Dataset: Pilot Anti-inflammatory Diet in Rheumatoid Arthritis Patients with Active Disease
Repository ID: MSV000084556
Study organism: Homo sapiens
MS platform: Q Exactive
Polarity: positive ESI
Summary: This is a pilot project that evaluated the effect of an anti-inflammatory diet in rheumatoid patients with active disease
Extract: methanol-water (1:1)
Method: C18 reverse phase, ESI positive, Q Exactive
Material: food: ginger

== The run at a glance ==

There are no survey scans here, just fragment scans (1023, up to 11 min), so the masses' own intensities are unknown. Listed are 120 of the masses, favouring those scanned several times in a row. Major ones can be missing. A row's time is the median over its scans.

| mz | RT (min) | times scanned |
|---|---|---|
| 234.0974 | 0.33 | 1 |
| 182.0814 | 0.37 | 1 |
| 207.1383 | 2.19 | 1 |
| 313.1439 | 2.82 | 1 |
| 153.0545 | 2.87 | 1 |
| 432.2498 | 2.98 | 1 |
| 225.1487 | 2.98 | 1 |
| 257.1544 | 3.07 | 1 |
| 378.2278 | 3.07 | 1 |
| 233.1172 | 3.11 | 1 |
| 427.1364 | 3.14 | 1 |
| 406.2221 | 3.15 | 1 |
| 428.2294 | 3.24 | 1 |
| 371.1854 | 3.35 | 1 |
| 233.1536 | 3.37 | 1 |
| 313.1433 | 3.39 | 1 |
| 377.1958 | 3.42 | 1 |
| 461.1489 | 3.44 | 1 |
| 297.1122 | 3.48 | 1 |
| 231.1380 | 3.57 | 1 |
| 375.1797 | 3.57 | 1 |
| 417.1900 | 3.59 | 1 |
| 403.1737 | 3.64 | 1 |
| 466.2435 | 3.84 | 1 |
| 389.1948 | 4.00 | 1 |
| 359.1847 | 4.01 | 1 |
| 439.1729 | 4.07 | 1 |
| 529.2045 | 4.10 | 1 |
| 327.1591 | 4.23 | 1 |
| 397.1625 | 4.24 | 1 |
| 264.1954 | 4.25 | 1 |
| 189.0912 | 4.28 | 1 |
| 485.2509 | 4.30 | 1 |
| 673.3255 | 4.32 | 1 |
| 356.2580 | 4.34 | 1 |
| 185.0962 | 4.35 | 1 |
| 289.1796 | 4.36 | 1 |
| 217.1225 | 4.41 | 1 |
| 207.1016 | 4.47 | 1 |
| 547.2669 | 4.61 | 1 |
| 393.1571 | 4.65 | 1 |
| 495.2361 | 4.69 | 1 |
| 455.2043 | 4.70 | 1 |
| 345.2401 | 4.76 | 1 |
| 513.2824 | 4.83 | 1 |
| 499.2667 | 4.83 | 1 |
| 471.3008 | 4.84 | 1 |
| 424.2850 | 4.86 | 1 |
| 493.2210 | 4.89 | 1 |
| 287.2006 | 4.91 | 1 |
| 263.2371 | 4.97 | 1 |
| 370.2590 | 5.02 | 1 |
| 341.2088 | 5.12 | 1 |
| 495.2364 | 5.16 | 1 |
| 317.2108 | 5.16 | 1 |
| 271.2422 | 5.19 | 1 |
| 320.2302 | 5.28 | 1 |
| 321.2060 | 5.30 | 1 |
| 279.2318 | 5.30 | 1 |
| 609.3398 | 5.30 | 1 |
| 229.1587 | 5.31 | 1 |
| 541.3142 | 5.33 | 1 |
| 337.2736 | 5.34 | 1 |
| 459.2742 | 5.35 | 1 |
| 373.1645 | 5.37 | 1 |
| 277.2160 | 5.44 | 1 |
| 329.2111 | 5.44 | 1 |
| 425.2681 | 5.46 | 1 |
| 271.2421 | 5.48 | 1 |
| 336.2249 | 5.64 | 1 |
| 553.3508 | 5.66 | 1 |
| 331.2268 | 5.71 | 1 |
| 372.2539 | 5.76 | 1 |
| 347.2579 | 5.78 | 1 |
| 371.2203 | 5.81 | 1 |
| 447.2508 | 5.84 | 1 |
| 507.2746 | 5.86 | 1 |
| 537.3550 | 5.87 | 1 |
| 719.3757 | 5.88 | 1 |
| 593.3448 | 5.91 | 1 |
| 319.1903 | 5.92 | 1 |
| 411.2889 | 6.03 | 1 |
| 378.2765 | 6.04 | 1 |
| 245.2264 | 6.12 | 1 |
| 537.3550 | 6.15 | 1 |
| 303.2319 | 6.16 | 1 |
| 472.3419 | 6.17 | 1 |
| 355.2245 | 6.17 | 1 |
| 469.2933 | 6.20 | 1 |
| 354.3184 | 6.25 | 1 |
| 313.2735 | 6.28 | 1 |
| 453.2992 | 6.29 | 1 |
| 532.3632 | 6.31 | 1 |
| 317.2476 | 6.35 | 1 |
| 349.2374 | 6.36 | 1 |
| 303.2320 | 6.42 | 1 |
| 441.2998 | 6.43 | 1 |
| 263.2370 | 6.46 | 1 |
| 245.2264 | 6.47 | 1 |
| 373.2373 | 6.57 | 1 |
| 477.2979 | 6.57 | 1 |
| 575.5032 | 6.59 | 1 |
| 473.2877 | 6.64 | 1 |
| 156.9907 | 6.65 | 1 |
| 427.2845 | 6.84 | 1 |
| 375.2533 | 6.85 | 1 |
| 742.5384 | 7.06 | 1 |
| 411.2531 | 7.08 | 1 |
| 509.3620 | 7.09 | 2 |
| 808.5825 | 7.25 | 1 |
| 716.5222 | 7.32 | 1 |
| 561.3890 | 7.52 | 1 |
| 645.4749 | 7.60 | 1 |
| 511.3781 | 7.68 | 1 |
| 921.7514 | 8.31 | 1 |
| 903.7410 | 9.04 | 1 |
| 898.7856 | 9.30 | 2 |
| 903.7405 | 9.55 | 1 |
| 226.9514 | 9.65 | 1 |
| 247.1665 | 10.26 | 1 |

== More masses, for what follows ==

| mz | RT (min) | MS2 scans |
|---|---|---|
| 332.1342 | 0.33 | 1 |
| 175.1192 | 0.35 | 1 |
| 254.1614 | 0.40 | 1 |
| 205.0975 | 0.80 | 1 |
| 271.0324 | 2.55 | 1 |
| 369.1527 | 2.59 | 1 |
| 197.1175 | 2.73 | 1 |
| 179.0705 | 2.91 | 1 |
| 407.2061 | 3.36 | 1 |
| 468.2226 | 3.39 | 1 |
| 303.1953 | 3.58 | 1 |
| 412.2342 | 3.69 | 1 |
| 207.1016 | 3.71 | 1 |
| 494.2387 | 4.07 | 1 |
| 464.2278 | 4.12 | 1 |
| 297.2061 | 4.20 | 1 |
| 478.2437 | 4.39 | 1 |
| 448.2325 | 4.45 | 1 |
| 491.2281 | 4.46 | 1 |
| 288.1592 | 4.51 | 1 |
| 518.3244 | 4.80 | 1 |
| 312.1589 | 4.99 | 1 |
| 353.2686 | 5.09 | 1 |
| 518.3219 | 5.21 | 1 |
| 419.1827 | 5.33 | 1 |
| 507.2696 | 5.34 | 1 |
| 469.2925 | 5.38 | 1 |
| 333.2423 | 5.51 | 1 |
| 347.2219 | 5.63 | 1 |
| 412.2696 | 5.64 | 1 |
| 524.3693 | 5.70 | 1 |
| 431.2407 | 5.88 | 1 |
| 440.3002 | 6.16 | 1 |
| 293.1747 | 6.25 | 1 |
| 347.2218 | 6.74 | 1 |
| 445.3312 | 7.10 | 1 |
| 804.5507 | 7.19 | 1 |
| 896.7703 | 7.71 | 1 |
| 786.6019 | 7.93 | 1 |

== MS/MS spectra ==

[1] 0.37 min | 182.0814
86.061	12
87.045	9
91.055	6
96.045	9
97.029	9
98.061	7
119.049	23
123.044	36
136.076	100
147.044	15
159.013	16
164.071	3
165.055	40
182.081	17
Tyrosine, C9H11NO3, [M+H]+, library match (level 2). SMILES NC(Cc1ccc(O)cc1)C(=O)O.
Peak formulas, by exact mass: 182.081: C9H12NO3+ (precursor); 165.055: C9H9O3+ (NH3 lost); 147.044: C9H7O2+ (H2O + NH3 lost); 136.076: C8H10NO+ (CH2O2 lost); 123.044: C7H7O2+ (C2H5NO lost); 119.049: C8H7O+ (CH5NO2 lost); 91.055: C7H7+ (C2H5NO3 lost)

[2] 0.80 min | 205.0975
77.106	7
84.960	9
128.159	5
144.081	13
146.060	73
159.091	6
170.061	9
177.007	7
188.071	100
Level 2: Tryptophan | C11H12N2O2 | [M+H]+ | NC(Cc1c[nH]c2ccccc12)C(=O)O Ambiguous: O=C(O)CNCc1c[nH]c2ccccc12 fits too.
Peak formulas, by exact mass: 188.071: C11H10NO2+ (NH3 lost); 170.061: C11H8NO+ (H2O + NH3 lost); 159.091: C10H11N2+ (CH2O2 lost); 146.060: C9H8NO+ (C2H5NO lost); 144.081: C10H10N+ (CH3NO2 lost)

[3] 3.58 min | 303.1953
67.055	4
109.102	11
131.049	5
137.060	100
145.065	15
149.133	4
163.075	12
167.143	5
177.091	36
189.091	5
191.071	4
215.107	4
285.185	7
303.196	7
[M+H-H2O]+ of C19H28O4; best candidate, uncertain: 5-hydroxy-1-(4-hydroxy-3-methoxyphenyl)dodec-6-en-3-one, CCCCCC=CC(O)CC(=O)CCc1ccc(O)c(OC)c1.
Chance of each structure for C19H28O4 [M+H-H2O]+: 0.68 5-hydroxy-1-(4-hydroxy-3-methoxyphenyl)dodec-6-en-3-one, CCCCCC=CC(O)CC(=O)CCc1ccc(O)c(OC)c1; 0.32 not listed
Peak formulas, by exact mass: 303.196: C19H27O3+ (precursor); 285.185: C19H25O2+ (H2O lost); 215.107: C14H15O2+ (C5H12O lost); 189.091: C12H13O2+; 177.091: C11H13O2+; 167.143: C11H19O+; 163.075: C10H11O2+; 149.133: C11H17+; 145.065: C10H9O+; 131.049: C9H7O+; 109.102: C8H13+

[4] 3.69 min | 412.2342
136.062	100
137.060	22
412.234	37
[M+H]+ of C22H29N5O3; best candidate, uncertain: CCCCCC(CC(=O)CCc1ccc(O)c(OC)c1)n1cnc2c(N)ncnc21.
Chance of each structure for C22H29N5O3 [M+H]+: 0.65 CCCCCC(CC(=O)CCc1ccc(O)c(OC)c1)n1cnc2c(N)ncnc21; 0.35 not listed
Peak formulas, by exact mass: 412.234: C22H30N5O3+ (precursor); 136.062: C5H6N5+

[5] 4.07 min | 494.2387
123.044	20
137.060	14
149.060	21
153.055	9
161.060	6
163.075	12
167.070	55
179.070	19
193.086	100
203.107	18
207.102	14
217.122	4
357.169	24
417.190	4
[M+NH4]+ of C25H32O9, probably COc1cc(CCC(CC(CCc2ccc(O)c(O)c2)OC(C)=O)OC(C)=O)cc(OC)c1O.
Chance of each structure for C25H32O9 [M+NH4]+: 0.80 COc1cc(CCC(CC(CCc2ccc(O)c(O)c2)OC(C)=O)OC(C)=O)cc(OC)c1O; 0.20 not listed
Peak formulas, by exact mass: 357.169: C21H25O5+; 207.102: C12H15O3+; 203.107: C13H15O2+; 193.086: C11H13O3+; 179.070: C10H11O3+; 167.070: C9H11O3+ (piece *Cc1cc(OC)c(O)c(OC)c1); 163.075: C10H11O2+; 161.060: C10H9O2+; 153.055: C8H9O3+ (piece *c1cc(OC)c(O)c(OC)c1); 149.060: C9H9O2+; 123.044: C7H7O2+ (piece *Cc1ccc(O)c(O)c1)

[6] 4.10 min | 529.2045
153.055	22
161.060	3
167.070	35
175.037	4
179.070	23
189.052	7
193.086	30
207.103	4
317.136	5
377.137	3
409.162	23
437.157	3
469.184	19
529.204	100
[M+Na]+ of C26H34O10; a weak lead is COc1cc(CCC(CC(CCc2cc(OC)c(O)c(OC)c2)OC(C)=O)OC(C)=O)cc(O)c1O or something close to it.
Chance of each structure for C26H34O10 [M+Na]+: 0.40 COc1cc(CCC(CC(CCc2cc(OC)c(O)c(OC)c2)OC(C)=O)OC(C)=O)cc(O)c1O; 0.60 not listed
Peak formulas, by exact mass: 529.204: C26H34NaO10+ (precursor); 469.184: C24H30NaO8+ (C2H4O2 lost); 437.157: C23H26NaO7+ (C3H8O3 lost); 409.162: C22H26NaO6+; 377.137: C21H22NaO5+; 317.136: C16H22NaO5+; 207.103: C12H15O3+; 193.086: C11H13O3+; 189.052: C9H10NaO3+; 179.070: C10H11O3+; 175.037: C8H8NaO3+; 167.070: C9H11O3+; 161.060: C10H9O2+; 153.055: C8H9O3+

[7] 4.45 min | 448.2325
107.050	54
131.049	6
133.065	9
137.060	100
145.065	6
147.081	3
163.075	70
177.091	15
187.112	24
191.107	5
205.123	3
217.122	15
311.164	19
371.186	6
[M+NH4]+ of C24H30O7; a weak lead is COc1cc(CCC(CC(CCc2ccc(O)cc2)OC(C)=O)OC(C)=O)ccc1O or something close to it.
Chance of each structure for C24H30O7 [M+NH4]+: 0.44 COc1cc(CCC(CC(CCc2ccc(O)cc2)OC(C)=O)OC(C)=O)ccc1O; 0.56 not listed
Peak formulas, by exact mass: 371.186: C22H27O5+ (C2H7NO2 lost); 311.164: C20H23O3+; 217.122: C14H17O2+; 191.107: C12H15O2+; 187.112: C13H15O+; 177.091: C11H13O2+; 163.075: C10H11O2+; 145.065: C10H9O+; 133.065: C9H9O+; 131.049: C9H7O+; 107.050: C7H7O+

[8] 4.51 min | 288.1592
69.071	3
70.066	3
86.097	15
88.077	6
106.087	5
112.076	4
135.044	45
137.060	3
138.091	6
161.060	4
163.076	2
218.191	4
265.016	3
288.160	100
Formula C17H21NO3, ion [M+H]+. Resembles Piperanine (O=C(C=CCCc1ccc2c(c1)OCO2)N1CCCCC1) but not peak for peak; possibly an isomer.
Peak formulas, by exact mass: 288.160: C17H22NO3+ (precursor); 161.060: C10H9O2+; 138.091: C8H12NO+; 135.044: C8H7O2+; 112.076: C6H10NO+; 106.087: C4H12NO2+; 88.077: C4H10NO+; 86.097: C5H12N+

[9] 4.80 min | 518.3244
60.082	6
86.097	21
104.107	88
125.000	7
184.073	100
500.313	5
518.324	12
[M+H]+ of LPC 18:3, C26H48NO7P (rule-based lipid annotation). Double-bond position and branching are not determined.
Peak formulas, by exact mass: 518.324: C26H49NO7P+ (precursor); 500.313: C26H47NO6P+ (H2O lost); 184.073: C5H15NO4P+; 125.000: C2H6O4P+; 104.107: C5H14NO+; 86.097: C5H12N+; 60.082: C3H10N+

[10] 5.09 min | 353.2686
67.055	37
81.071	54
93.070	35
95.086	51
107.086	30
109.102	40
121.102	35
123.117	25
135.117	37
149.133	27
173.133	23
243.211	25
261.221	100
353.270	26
[M+H]+ of MG 18:3, C21H36O4.
Peak formulas, by exact mass: 353.270: C21H37O4+ (precursor); 261.221: C18H29O+ (C3H8O3 lost); 243.211: C18H27+; 173.133: C13H17+; 149.133: C11H17+; 135.117: C10H15+; 123.117: C9H15+; 121.102: C9H13+; 109.102: C8H13+; 107.086: C8H11+; 95.086: C7H11+; 93.070: C7H9+; 81.071: C6H9+; 67.055: C5H7+

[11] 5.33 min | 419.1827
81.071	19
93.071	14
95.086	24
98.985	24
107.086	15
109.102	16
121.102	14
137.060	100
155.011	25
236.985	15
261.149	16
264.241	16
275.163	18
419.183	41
[M+K]+ of C21H32O6; a weak lead is Diacetoxy-6-gingerdiol, CCCCCC(CC(CCc1ccc(O)c(OC)c1)OC(C)=O)OC(C)=O or something close to it. This ion alone may not settle the call.
Peak formulas, by exact mass: 419.183: C21H32KO6+ (precursor); 261.149: C16H21O3+; 155.011: C5H8KO3+; 121.102: C9H13+; 109.102: C8H13+; 107.086: C8H11+; 98.985: C2H4KO2+; 95.086: C7H11+; 93.071: C7H9+; 81.071: C6H9+

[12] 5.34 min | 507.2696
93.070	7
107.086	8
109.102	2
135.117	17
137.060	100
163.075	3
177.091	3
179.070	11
Probably LPG 16:0, C22H45O9P, as [M+Na]+. A better scan would help confirm this.
Peak formulas, by exact mass: 179.070: C10H11O3+; 135.117: C10H15+; 107.086: C8H11+; 93.070: C7H9+

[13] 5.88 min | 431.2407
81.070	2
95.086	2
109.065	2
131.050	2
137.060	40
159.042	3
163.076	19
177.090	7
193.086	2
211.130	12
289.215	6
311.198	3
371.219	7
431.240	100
[M+Na]+ of C23H36O6; a weak lead is CCCCCCCC(CC(CCc1ccc(O)c(OC)c1)OC(C)=O)OC(C)=O or something close to it.
Peak formulas, by exact mass: 431.240: C23H36NaO6+ (precursor); 371.219: C21H32NaO4+ (C2H4O2 lost); 311.198: C19H28NaO2+; 211.130: C10H20NaO3+; 177.090: C11H13O2+; 163.076: C10H11O2+; 159.042: C8H8NaO2+; 131.050: C9H7O+; 95.086: C7H11+; 81.070: C6H9+

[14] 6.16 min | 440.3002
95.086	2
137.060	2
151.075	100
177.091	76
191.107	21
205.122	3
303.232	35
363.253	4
[M+NH4]+ of C24H38O6; probably [3-acetyloxy-1-(3,4-dimethoxyphenyl)dodecan-5-yl] acetate, CCCCCCCC(CC(CCc1ccc(OC)c(OC)c1)OC(C)=O)OC(C)=O or a near isomer.
Peak formulas, by exact mass: 303.232: C20H31O2+; 191.107: C12H15O2+; 177.091: C11H13O2+; 151.075: C9H11O2+

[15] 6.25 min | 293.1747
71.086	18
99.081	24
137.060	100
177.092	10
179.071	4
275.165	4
[M+H]+ of C17H24O4; best candidate, uncertain: Gingerdione, CCCCCC(=O)CC(=O)CCc1ccc(O)c(OC)c1.
Chance of each structure for C17H24O4 [M+H]+: 0.64 Gingerdione, CCCCCC(=O)CC(=O)CCc1ccc(O)c(OC)c1; 0.36 not listed
Peak formulas, by exact mass: 179.071: C10H11O3+; 177.092: C11H13O2+; 99.081: C6H11O+; 71.086: C5H11+

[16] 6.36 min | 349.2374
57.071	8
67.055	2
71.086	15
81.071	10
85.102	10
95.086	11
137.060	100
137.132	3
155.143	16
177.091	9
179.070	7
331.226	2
[M+H]+ of C21H32O4; a weak lead is [10]-Gingerdione, CCCCCCCCCC(=O)CC(=O)CCc1ccc(O)c(OC)c1 or something close to it.
Chance of each structure for C21H32O4 [M+H]+: 0.19 [10]-Gingerdione, CCCCCCCCCC(=O)CC(=O)CCc1ccc(O)c(OC)c1; 0.81 not listed
Peak formulas, by exact mass: 179.070: C10H11O3+; 177.091: C11H13O2+; 155.143: C10H19O+; 95.086: C7H11+; 85.102: C6H13+; 81.071: C6H9+; 71.086: C5H11+; 57.071: C4H9+

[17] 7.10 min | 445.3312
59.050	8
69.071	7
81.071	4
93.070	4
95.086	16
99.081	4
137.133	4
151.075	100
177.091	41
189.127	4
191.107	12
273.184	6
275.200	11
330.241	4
[M+H]+ of C28H44O4; best candidate, uncertain: CCCCCC1CC(CCc2ccc(OC)c(OC)c2)OC(C=C(C)CCC=C(C)C)O1.
Chance of each structure for C28H44O4 [M+H]+: 0.63 CCCCCC1CC(CCc2ccc(OC)c(OC)c2)OC(C=C(C)CCC=C(C)C)O1; 0.37 not listed
Peak formulas, by exact mass: 275.200: C18H27O2+; 191.107: C12H15O2+; 189.127: C13H17O+; 177.091: C11H13O2+; 151.075: C9H11O2+; 137.133: C10H17+; 99.081: C6H11O+; 95.086: C7H11+; 81.071: C6H9+; 69.071: C5H9+; 59.050: C3H7O+

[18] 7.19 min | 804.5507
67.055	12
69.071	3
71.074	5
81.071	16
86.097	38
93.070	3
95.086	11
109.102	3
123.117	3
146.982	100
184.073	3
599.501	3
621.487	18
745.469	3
Tentatively the lipid PC 36:4 (C44H80NO8P, [M+Na]+).
Peak formulas, by exact mass: 146.982: C2H5NaO4P+; 95.086: C7H11+; 86.097: C5H12N+; 81.071: C6H9+; 67.055: C5H7+

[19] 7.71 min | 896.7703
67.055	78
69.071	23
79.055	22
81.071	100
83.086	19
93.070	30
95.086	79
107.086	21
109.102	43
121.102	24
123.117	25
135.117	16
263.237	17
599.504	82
Lipid: TG 54:6 (C57H98O6, [M+NH4]+).
Peak formulas, by exact mass: 599.504: C39H67O4+; 263.237: C18H31O+; 135.117: C10H15+; 123.117: C9H15+; 121.102: C9H13+; 109.102: C8H13+; 107.086: C8H11+; 95.086: C7H11+; 93.070: C7H9+; 83.086: C6H11+; 81.071: C6H9+; 79.055: C6H7+; 69.071: C5H9+; 67.055: C5H7+

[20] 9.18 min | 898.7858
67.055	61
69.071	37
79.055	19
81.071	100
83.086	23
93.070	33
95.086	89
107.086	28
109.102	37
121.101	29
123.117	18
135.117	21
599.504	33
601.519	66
Lipid: TG 54:5 (C57H100O6, [M+NH4]+). Only the total of carbons and double bonds is known.
Peak formulas, by exact mass: 601.519: C39H69O4+; 599.504: C39H67O4+; 135.117: C10H15+; 123.117: C9H15+; 121.101: C9H13+; 109.102: C8H13+; 107.086: C8H11+; 95.086: C7H11+; 93.070: C7H9+; 83.086: C6H11+; 81.071: C6H9+; 79.055: C6H7+; 69.071: C5H9+; 67.055: C5H7+

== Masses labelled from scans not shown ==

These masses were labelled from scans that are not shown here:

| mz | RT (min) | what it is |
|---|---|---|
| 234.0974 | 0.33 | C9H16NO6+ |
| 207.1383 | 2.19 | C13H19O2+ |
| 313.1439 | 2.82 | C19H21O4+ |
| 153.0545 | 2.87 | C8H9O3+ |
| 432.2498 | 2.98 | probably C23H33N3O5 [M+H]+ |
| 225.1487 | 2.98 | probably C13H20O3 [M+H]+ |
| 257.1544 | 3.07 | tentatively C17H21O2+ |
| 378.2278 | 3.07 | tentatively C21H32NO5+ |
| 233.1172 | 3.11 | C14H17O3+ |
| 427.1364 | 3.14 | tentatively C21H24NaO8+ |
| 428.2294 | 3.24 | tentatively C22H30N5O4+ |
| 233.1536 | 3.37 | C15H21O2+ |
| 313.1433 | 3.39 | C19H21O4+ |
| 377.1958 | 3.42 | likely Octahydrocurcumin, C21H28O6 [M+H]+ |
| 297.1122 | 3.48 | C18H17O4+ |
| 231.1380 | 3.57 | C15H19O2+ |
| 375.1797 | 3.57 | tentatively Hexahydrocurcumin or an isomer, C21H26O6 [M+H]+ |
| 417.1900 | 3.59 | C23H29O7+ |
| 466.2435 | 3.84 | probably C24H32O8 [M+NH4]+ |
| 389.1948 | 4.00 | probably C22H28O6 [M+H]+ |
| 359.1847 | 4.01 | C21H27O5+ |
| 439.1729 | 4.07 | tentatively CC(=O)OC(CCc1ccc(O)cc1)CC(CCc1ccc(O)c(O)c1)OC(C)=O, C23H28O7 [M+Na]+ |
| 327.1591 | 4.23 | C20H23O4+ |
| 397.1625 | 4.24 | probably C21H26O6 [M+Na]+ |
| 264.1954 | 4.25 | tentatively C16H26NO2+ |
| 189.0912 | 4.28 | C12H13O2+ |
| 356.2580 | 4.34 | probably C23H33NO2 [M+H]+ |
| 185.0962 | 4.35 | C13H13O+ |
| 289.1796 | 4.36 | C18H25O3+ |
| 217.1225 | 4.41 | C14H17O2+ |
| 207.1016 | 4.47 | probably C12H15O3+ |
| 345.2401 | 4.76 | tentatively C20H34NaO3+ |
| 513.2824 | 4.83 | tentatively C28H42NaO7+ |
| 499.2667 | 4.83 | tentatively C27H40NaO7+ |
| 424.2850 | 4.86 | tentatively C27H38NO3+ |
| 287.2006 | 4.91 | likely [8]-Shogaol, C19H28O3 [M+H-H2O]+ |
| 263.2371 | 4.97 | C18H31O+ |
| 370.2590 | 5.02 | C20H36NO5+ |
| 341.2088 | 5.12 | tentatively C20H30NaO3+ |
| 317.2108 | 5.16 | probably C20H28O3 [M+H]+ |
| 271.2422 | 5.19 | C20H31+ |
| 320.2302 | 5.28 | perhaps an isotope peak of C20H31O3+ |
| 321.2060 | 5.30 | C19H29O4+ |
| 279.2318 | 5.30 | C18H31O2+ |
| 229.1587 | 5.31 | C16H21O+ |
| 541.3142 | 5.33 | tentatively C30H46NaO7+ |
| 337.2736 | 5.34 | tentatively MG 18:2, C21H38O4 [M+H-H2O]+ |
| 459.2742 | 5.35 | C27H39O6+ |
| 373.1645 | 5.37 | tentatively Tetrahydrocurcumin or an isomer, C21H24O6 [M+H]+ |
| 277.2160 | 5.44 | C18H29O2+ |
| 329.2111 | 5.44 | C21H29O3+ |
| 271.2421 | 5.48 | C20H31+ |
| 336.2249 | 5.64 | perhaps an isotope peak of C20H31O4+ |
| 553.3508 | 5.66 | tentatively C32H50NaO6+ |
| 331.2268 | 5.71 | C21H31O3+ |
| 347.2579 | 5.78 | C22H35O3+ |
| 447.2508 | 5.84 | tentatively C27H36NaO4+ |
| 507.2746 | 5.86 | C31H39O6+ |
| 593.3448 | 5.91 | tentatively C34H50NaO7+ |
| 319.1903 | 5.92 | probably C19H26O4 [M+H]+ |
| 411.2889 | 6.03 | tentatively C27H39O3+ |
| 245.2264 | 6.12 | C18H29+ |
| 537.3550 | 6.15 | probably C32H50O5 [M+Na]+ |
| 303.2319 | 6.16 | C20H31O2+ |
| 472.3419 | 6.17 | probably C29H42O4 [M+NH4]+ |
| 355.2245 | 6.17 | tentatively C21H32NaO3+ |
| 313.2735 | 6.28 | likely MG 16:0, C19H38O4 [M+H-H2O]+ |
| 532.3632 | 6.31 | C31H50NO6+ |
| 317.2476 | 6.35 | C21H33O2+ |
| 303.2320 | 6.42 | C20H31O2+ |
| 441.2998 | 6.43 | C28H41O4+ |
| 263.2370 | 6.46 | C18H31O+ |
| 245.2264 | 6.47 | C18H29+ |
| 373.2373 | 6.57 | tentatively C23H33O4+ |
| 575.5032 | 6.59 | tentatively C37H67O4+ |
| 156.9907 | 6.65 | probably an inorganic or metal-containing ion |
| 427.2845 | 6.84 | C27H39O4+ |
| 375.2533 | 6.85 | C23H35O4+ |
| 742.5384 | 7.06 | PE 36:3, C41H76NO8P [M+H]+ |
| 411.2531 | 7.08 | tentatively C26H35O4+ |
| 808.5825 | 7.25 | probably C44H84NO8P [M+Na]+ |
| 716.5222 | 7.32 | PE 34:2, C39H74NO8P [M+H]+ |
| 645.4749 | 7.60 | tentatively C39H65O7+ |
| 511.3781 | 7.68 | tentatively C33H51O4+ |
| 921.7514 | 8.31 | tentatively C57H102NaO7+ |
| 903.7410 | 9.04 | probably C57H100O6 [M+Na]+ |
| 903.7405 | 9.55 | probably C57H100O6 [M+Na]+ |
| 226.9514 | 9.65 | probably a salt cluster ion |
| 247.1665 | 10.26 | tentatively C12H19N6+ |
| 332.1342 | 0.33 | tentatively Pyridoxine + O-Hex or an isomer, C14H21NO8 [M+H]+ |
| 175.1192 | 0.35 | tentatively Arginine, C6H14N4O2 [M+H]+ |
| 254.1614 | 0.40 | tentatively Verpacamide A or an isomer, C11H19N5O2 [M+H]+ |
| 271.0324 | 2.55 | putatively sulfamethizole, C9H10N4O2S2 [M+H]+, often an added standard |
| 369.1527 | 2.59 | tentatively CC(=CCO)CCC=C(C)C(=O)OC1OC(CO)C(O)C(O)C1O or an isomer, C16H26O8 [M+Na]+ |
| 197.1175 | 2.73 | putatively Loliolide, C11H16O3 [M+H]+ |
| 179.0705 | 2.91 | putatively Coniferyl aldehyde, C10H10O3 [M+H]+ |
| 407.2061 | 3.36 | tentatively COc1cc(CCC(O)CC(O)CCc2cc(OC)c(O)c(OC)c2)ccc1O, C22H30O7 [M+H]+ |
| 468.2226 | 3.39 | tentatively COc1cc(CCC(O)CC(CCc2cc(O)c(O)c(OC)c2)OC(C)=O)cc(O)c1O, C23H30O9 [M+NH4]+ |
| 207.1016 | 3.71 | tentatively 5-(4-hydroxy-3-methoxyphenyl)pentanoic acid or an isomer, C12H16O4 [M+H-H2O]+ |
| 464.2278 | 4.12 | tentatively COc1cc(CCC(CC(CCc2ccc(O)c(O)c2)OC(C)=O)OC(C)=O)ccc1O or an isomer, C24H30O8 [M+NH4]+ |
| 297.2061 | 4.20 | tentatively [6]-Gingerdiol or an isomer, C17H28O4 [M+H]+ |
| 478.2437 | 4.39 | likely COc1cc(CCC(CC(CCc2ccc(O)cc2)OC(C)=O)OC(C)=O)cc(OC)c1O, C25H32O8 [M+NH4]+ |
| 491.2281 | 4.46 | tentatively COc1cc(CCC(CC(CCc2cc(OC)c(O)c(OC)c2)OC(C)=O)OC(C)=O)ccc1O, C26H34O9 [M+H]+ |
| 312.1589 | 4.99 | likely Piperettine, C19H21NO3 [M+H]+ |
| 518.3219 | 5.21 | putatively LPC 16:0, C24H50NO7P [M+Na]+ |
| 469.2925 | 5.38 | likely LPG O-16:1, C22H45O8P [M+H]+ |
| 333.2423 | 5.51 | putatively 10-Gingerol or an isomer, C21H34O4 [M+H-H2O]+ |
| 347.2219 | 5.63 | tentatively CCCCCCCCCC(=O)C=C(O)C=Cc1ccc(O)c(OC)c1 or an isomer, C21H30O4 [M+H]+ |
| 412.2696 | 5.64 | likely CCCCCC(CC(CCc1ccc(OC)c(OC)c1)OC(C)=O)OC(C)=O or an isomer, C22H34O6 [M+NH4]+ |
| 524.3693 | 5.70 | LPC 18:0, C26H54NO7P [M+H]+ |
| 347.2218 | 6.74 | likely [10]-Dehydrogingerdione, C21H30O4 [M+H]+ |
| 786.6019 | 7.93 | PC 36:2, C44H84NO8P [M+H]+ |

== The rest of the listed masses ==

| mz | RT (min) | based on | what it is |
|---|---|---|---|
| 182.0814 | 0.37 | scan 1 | putatively Tyrosine, C9H11NO3 [M+H]+ |
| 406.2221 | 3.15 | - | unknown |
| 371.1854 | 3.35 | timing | probably [M+H-2H2O]+ of the molecule that gives 407.2061 (C22H30O7) |
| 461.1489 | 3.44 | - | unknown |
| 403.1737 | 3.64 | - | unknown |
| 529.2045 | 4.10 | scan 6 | tentatively COc1cc(CCC(CC(CCc2cc(OC)c(O)c(OC)c2)OC(C)=O)OC(C)=O)cc(O)c1O or an isomer, C26H34O10 [M+Na]+ |
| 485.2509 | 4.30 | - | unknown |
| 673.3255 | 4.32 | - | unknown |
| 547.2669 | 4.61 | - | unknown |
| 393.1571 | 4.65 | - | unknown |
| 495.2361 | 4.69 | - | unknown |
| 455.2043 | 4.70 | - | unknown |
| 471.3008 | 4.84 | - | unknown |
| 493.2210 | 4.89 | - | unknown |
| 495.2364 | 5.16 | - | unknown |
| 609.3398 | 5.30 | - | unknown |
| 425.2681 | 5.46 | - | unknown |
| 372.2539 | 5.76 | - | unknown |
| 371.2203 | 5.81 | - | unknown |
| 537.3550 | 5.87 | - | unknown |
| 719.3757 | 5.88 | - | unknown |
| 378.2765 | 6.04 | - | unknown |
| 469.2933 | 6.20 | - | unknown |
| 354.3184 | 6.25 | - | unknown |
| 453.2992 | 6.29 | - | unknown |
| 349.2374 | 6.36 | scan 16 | tentatively [10]-Gingerdione or an isomer, C21H32O4 [M+H]+ |
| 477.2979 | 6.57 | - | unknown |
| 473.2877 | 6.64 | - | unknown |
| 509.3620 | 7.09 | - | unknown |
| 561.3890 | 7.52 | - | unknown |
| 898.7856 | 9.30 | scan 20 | TG 54:5, C57H100O6 [M+NH4]+ |
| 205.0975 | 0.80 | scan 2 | putatively Tryptophan or an isomer, C11H12N2O2 [M+H]+ |
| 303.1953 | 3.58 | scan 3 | tentatively 5-hydroxy-1-(4-hydroxy-3-methoxyphenyl)dodec-6-en-3-one, C19H28O4 [M+H-H2O]+ |
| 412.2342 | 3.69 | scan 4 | tentatively CCCCCC(CC(=O)CCc1ccc(O)c(OC)c1)n1cnc2c(N)ncnc21, C22H29N5O3 [M+H]+ |
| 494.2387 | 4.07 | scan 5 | likely COc1cc(CCC(CC(CCc2ccc(O)c(O)c2)OC(C)=O)OC(C)=O)cc(OC)c1O, C25H32O9 [M+NH4]+ |
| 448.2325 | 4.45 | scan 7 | tentatively COc1cc(CCC(CC(CCc2ccc(O)cc2)OC(C)=O)OC(C)=O)ccc1O or an isomer, C24H30O7 [M+NH4]+ |
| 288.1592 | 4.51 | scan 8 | tentatively Piperanine or an isomer, C17H21NO3 [M+H]+ |
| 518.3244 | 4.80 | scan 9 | LPC 18:3, C26H48NO7P [M+H]+ |
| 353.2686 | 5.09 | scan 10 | MG 18:3, C21H36O4 [M+H]+ |
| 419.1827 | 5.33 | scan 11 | tentatively Diacetoxy-6-gingerdiol or an isomer, C21H32O6 [M+K]+ |
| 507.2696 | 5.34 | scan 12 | likely LPG 16:0, C22H45O9P [M+Na]+ |
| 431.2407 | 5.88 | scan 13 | tentatively CCCCCCCC(CC(CCc1ccc(O)c(OC)c1)OC(C)=O)OC(C)=O or an isomer, C23H36O6 [M+Na]+ |
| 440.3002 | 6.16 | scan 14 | likely [3-acetyloxy-1-(3,4-dimethoxyphenyl)dodecan-5-yl] acetate or an isomer, C24H38O6 [M+NH4]+ |
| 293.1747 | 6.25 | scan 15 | tentatively Gingerdione, C17H24O4 [M+H]+ |
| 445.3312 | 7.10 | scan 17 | tentatively CCCCCC1CC(CCc2ccc(OC)c(OC)c2)OC(C=C(C)CCC=C(C)C)O1, C28H44O4 [M+H]+ |
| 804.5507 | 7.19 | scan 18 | tentatively PC 36:4, C44H80NO8P [M+Na]+ |
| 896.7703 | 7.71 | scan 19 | TG 54:6, C57H98O6 [M+NH4]+ |

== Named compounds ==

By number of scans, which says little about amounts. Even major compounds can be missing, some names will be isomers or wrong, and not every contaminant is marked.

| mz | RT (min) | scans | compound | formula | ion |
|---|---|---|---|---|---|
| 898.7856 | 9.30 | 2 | TG 54:5 | C57H100O6 | [M+NH4]+ |
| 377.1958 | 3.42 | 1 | likely Octahydrocurcumin | C21H28O6 | [M+H]+ |
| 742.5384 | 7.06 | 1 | PE 36:3 | C41H76NO8P | [M+H]+ |
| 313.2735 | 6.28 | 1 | likely MG 16:0 | C19H38O4 | [M+H-H2O]+ |
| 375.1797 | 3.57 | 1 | tentatively Hexahydrocurcumin or an isomer | C21H26O6 | [M+H]+ |
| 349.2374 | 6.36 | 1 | tentatively [10]-Gingerdione or an isomer | C21H32O4 | [M+H]+ |
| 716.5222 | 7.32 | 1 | PE 34:2 | C39H74NO8P | [M+H]+ |
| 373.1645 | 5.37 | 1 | tentatively Tetrahydrocurcumin or an isomer | C21H24O6 | [M+H]+ |
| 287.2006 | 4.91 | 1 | likely [8]-Shogaol | C19H28O3 | [M+H-H2O]+ |
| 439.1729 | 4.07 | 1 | tentatively CC(=O)OC(CCc1ccc(O)cc1)CC(CCc1ccc(O)c(O)c1)OC(C)=O | C23H28O7 | [M+Na]+ |
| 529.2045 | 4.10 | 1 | tentatively COc1cc(CCC(CC(CCc2cc(OC)c(O)c(OC)c2)OC(C)=O)OC(C)=O)cc(O)c1O or an isomer | C26H34O10 | [M+Na]+ |
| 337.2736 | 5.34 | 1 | tentatively MG 18:2 | C21H38O4 | [M+H-H2O]+ |
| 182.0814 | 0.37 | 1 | putatively Tyrosine | C9H11NO3 | [M+H]+ |
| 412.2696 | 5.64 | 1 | likely CCCCCC(CC(CCc1ccc(OC)c(OC)c1)OC(C)=O)OC(C)=O or an isomer | C22H34O6 | [M+NH4]+ |
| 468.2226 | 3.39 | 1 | tentatively COc1cc(CCC(O)CC(CCc2cc(O)c(O)c(OC)c2)OC(C)=O)cc(O)c1O | C23H30O9 | [M+NH4]+ |
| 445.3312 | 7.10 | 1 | tentatively CCCCCC1CC(CCc2ccc(OC)c(OC)c2)OC(C=C(C)CCC=C(C)C)O1 | C28H44O4 | [M+H]+ |
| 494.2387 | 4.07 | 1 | likely COc1cc(CCC(CC(CCc2ccc(O)c(O)c2)OC(C)=O)OC(C)=O)cc(OC)c1O | C25H32O9 | [M+NH4]+ |
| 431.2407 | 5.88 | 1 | tentatively CCCCCCCC(CC(CCc1ccc(O)c(OC)c1)OC(C)=O)OC(C)=O or an isomer | C23H36O6 | [M+Na]+ |
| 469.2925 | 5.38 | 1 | likely LPG O-16:1 | C22H45O8P | [M+H]+ |
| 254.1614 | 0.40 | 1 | tentatively Verpacamide A or an isomer | C11H19N5O2 | [M+H]+ |
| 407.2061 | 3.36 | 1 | tentatively COc1cc(CCC(O)CC(O)CCc2cc(OC)c(O)c(OC)c2)ccc1O | C22H30O7 | [M+H]+ |
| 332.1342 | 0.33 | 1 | tentatively Pyridoxine + O-Hex or an isomer | C14H21NO8 | [M+H]+ |
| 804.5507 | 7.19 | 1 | tentatively PC 36:4 | C44H80NO8P | [M+Na]+ |
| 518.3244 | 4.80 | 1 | LPC 18:3 | C26H48NO7P | [M+H]+ |
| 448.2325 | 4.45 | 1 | tentatively COc1cc(CCC(CC(CCc2ccc(O)cc2)OC(C)=O)OC(C)=O)ccc1O or an isomer | C24H30O7 | [M+NH4]+ |
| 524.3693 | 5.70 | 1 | LPC 18:0 | C26H54NO7P | [M+H]+ |
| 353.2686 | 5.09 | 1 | MG 18:3 | C21H36O4 | [M+H]+ |
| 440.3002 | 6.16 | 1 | likely [3-acetyloxy-1-(3,4-dimethoxyphenyl)dodecan-5-yl] acetate or an isomer | C24H38O6 | [M+NH4]+ |
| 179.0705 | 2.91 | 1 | putatively Coniferyl aldehyde | C10H10O3 | [M+H]+ |
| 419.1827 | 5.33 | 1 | tentatively Diacetoxy-6-gingerdiol or an isomer | C21H32O6 | [M+K]+ |
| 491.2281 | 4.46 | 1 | tentatively COc1cc(CCC(CC(CCc2cc(OC)c(O)c(OC)c2)OC(C)=O)OC(C)=O)ccc1O | C26H34O9 | [M+H]+ |
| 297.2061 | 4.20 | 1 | tentatively [6]-Gingerdiol or an isomer | C17H28O4 | [M+H]+ |
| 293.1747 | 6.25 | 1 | tentatively Gingerdione | C17H24O4 | [M+H]+ |
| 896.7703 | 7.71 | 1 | TG 54:6 | C57H98O6 | [M+NH4]+ |
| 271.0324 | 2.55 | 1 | putatively sulfamethizole, often an added standard | C9H10N4O2S2 | [M+H]+ |
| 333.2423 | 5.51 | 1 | putatively 10-Gingerol or an isomer | C21H34O4 | [M+H-H2O]+ |
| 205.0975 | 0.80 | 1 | putatively Tryptophan or an isomer | C11H12N2O2 | [M+H]+ |
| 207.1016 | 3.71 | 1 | tentatively 5-(4-hydroxy-3-methoxyphenyl)pentanoic acid or an isomer | C12H16O4 | [M+H-H2O]+ |
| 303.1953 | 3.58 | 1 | tentatively 5-hydroxy-1-(4-hydroxy-3-methoxyphenyl)dodec-6-en-3-one | C19H28O4 | [M+H-H2O]+ |
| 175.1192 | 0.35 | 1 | tentatively Arginine | C6H14N4O2 | [M+H]+ |
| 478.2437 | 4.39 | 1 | likely COc1cc(CCC(CC(CCc2ccc(O)cc2)OC(C)=O)OC(C)=O)cc(OC)c1O | C25H32O8 | [M+NH4]+ |
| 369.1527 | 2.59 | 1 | tentatively CC(=CCO)CCC=C(C)C(=O)OC1OC(CO)C(O)C(O)C1O or an isomer | C16H26O8 | [M+Na]+ |
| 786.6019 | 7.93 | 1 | PC 36:2 | C44H84NO8P | [M+H]+ |
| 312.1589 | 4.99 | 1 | likely Piperettine | C19H21NO3 | [M+H]+ |
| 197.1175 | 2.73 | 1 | putatively Loliolide | C11H16O3 | [M+H]+ |
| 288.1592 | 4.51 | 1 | tentatively Piperanine or an isomer | C17H21NO3 | [M+H]+ |
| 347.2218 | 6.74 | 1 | likely [10]-Dehydrogingerdione | C21H30O4 | [M+H]+ |
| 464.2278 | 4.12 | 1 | tentatively COc1cc(CCC(CC(CCc2ccc(O)c(O)c2)OC(C)=O)OC(C)=O)ccc1O or an isomer | C24H30O8 | [M+NH4]+ |
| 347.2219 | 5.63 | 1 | tentatively CCCCCCCCCC(=O)C=C(O)C=Cc1ccc(O)c(OC)c1 or an isomer | C21H30O4 | [M+H]+ |
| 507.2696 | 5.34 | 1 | likely LPG 16:0 | C22H45O9P | [M+Na]+ |
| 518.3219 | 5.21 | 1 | putatively LPC 16:0 | C24H50NO7P | [M+Na]+ |
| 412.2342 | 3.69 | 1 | tentatively CCCCCC(CC(=O)CCc1ccc(O)c(OC)c1)n1cnc2c(N)ncnc21 | C22H29N5O3 | [M+H]+ |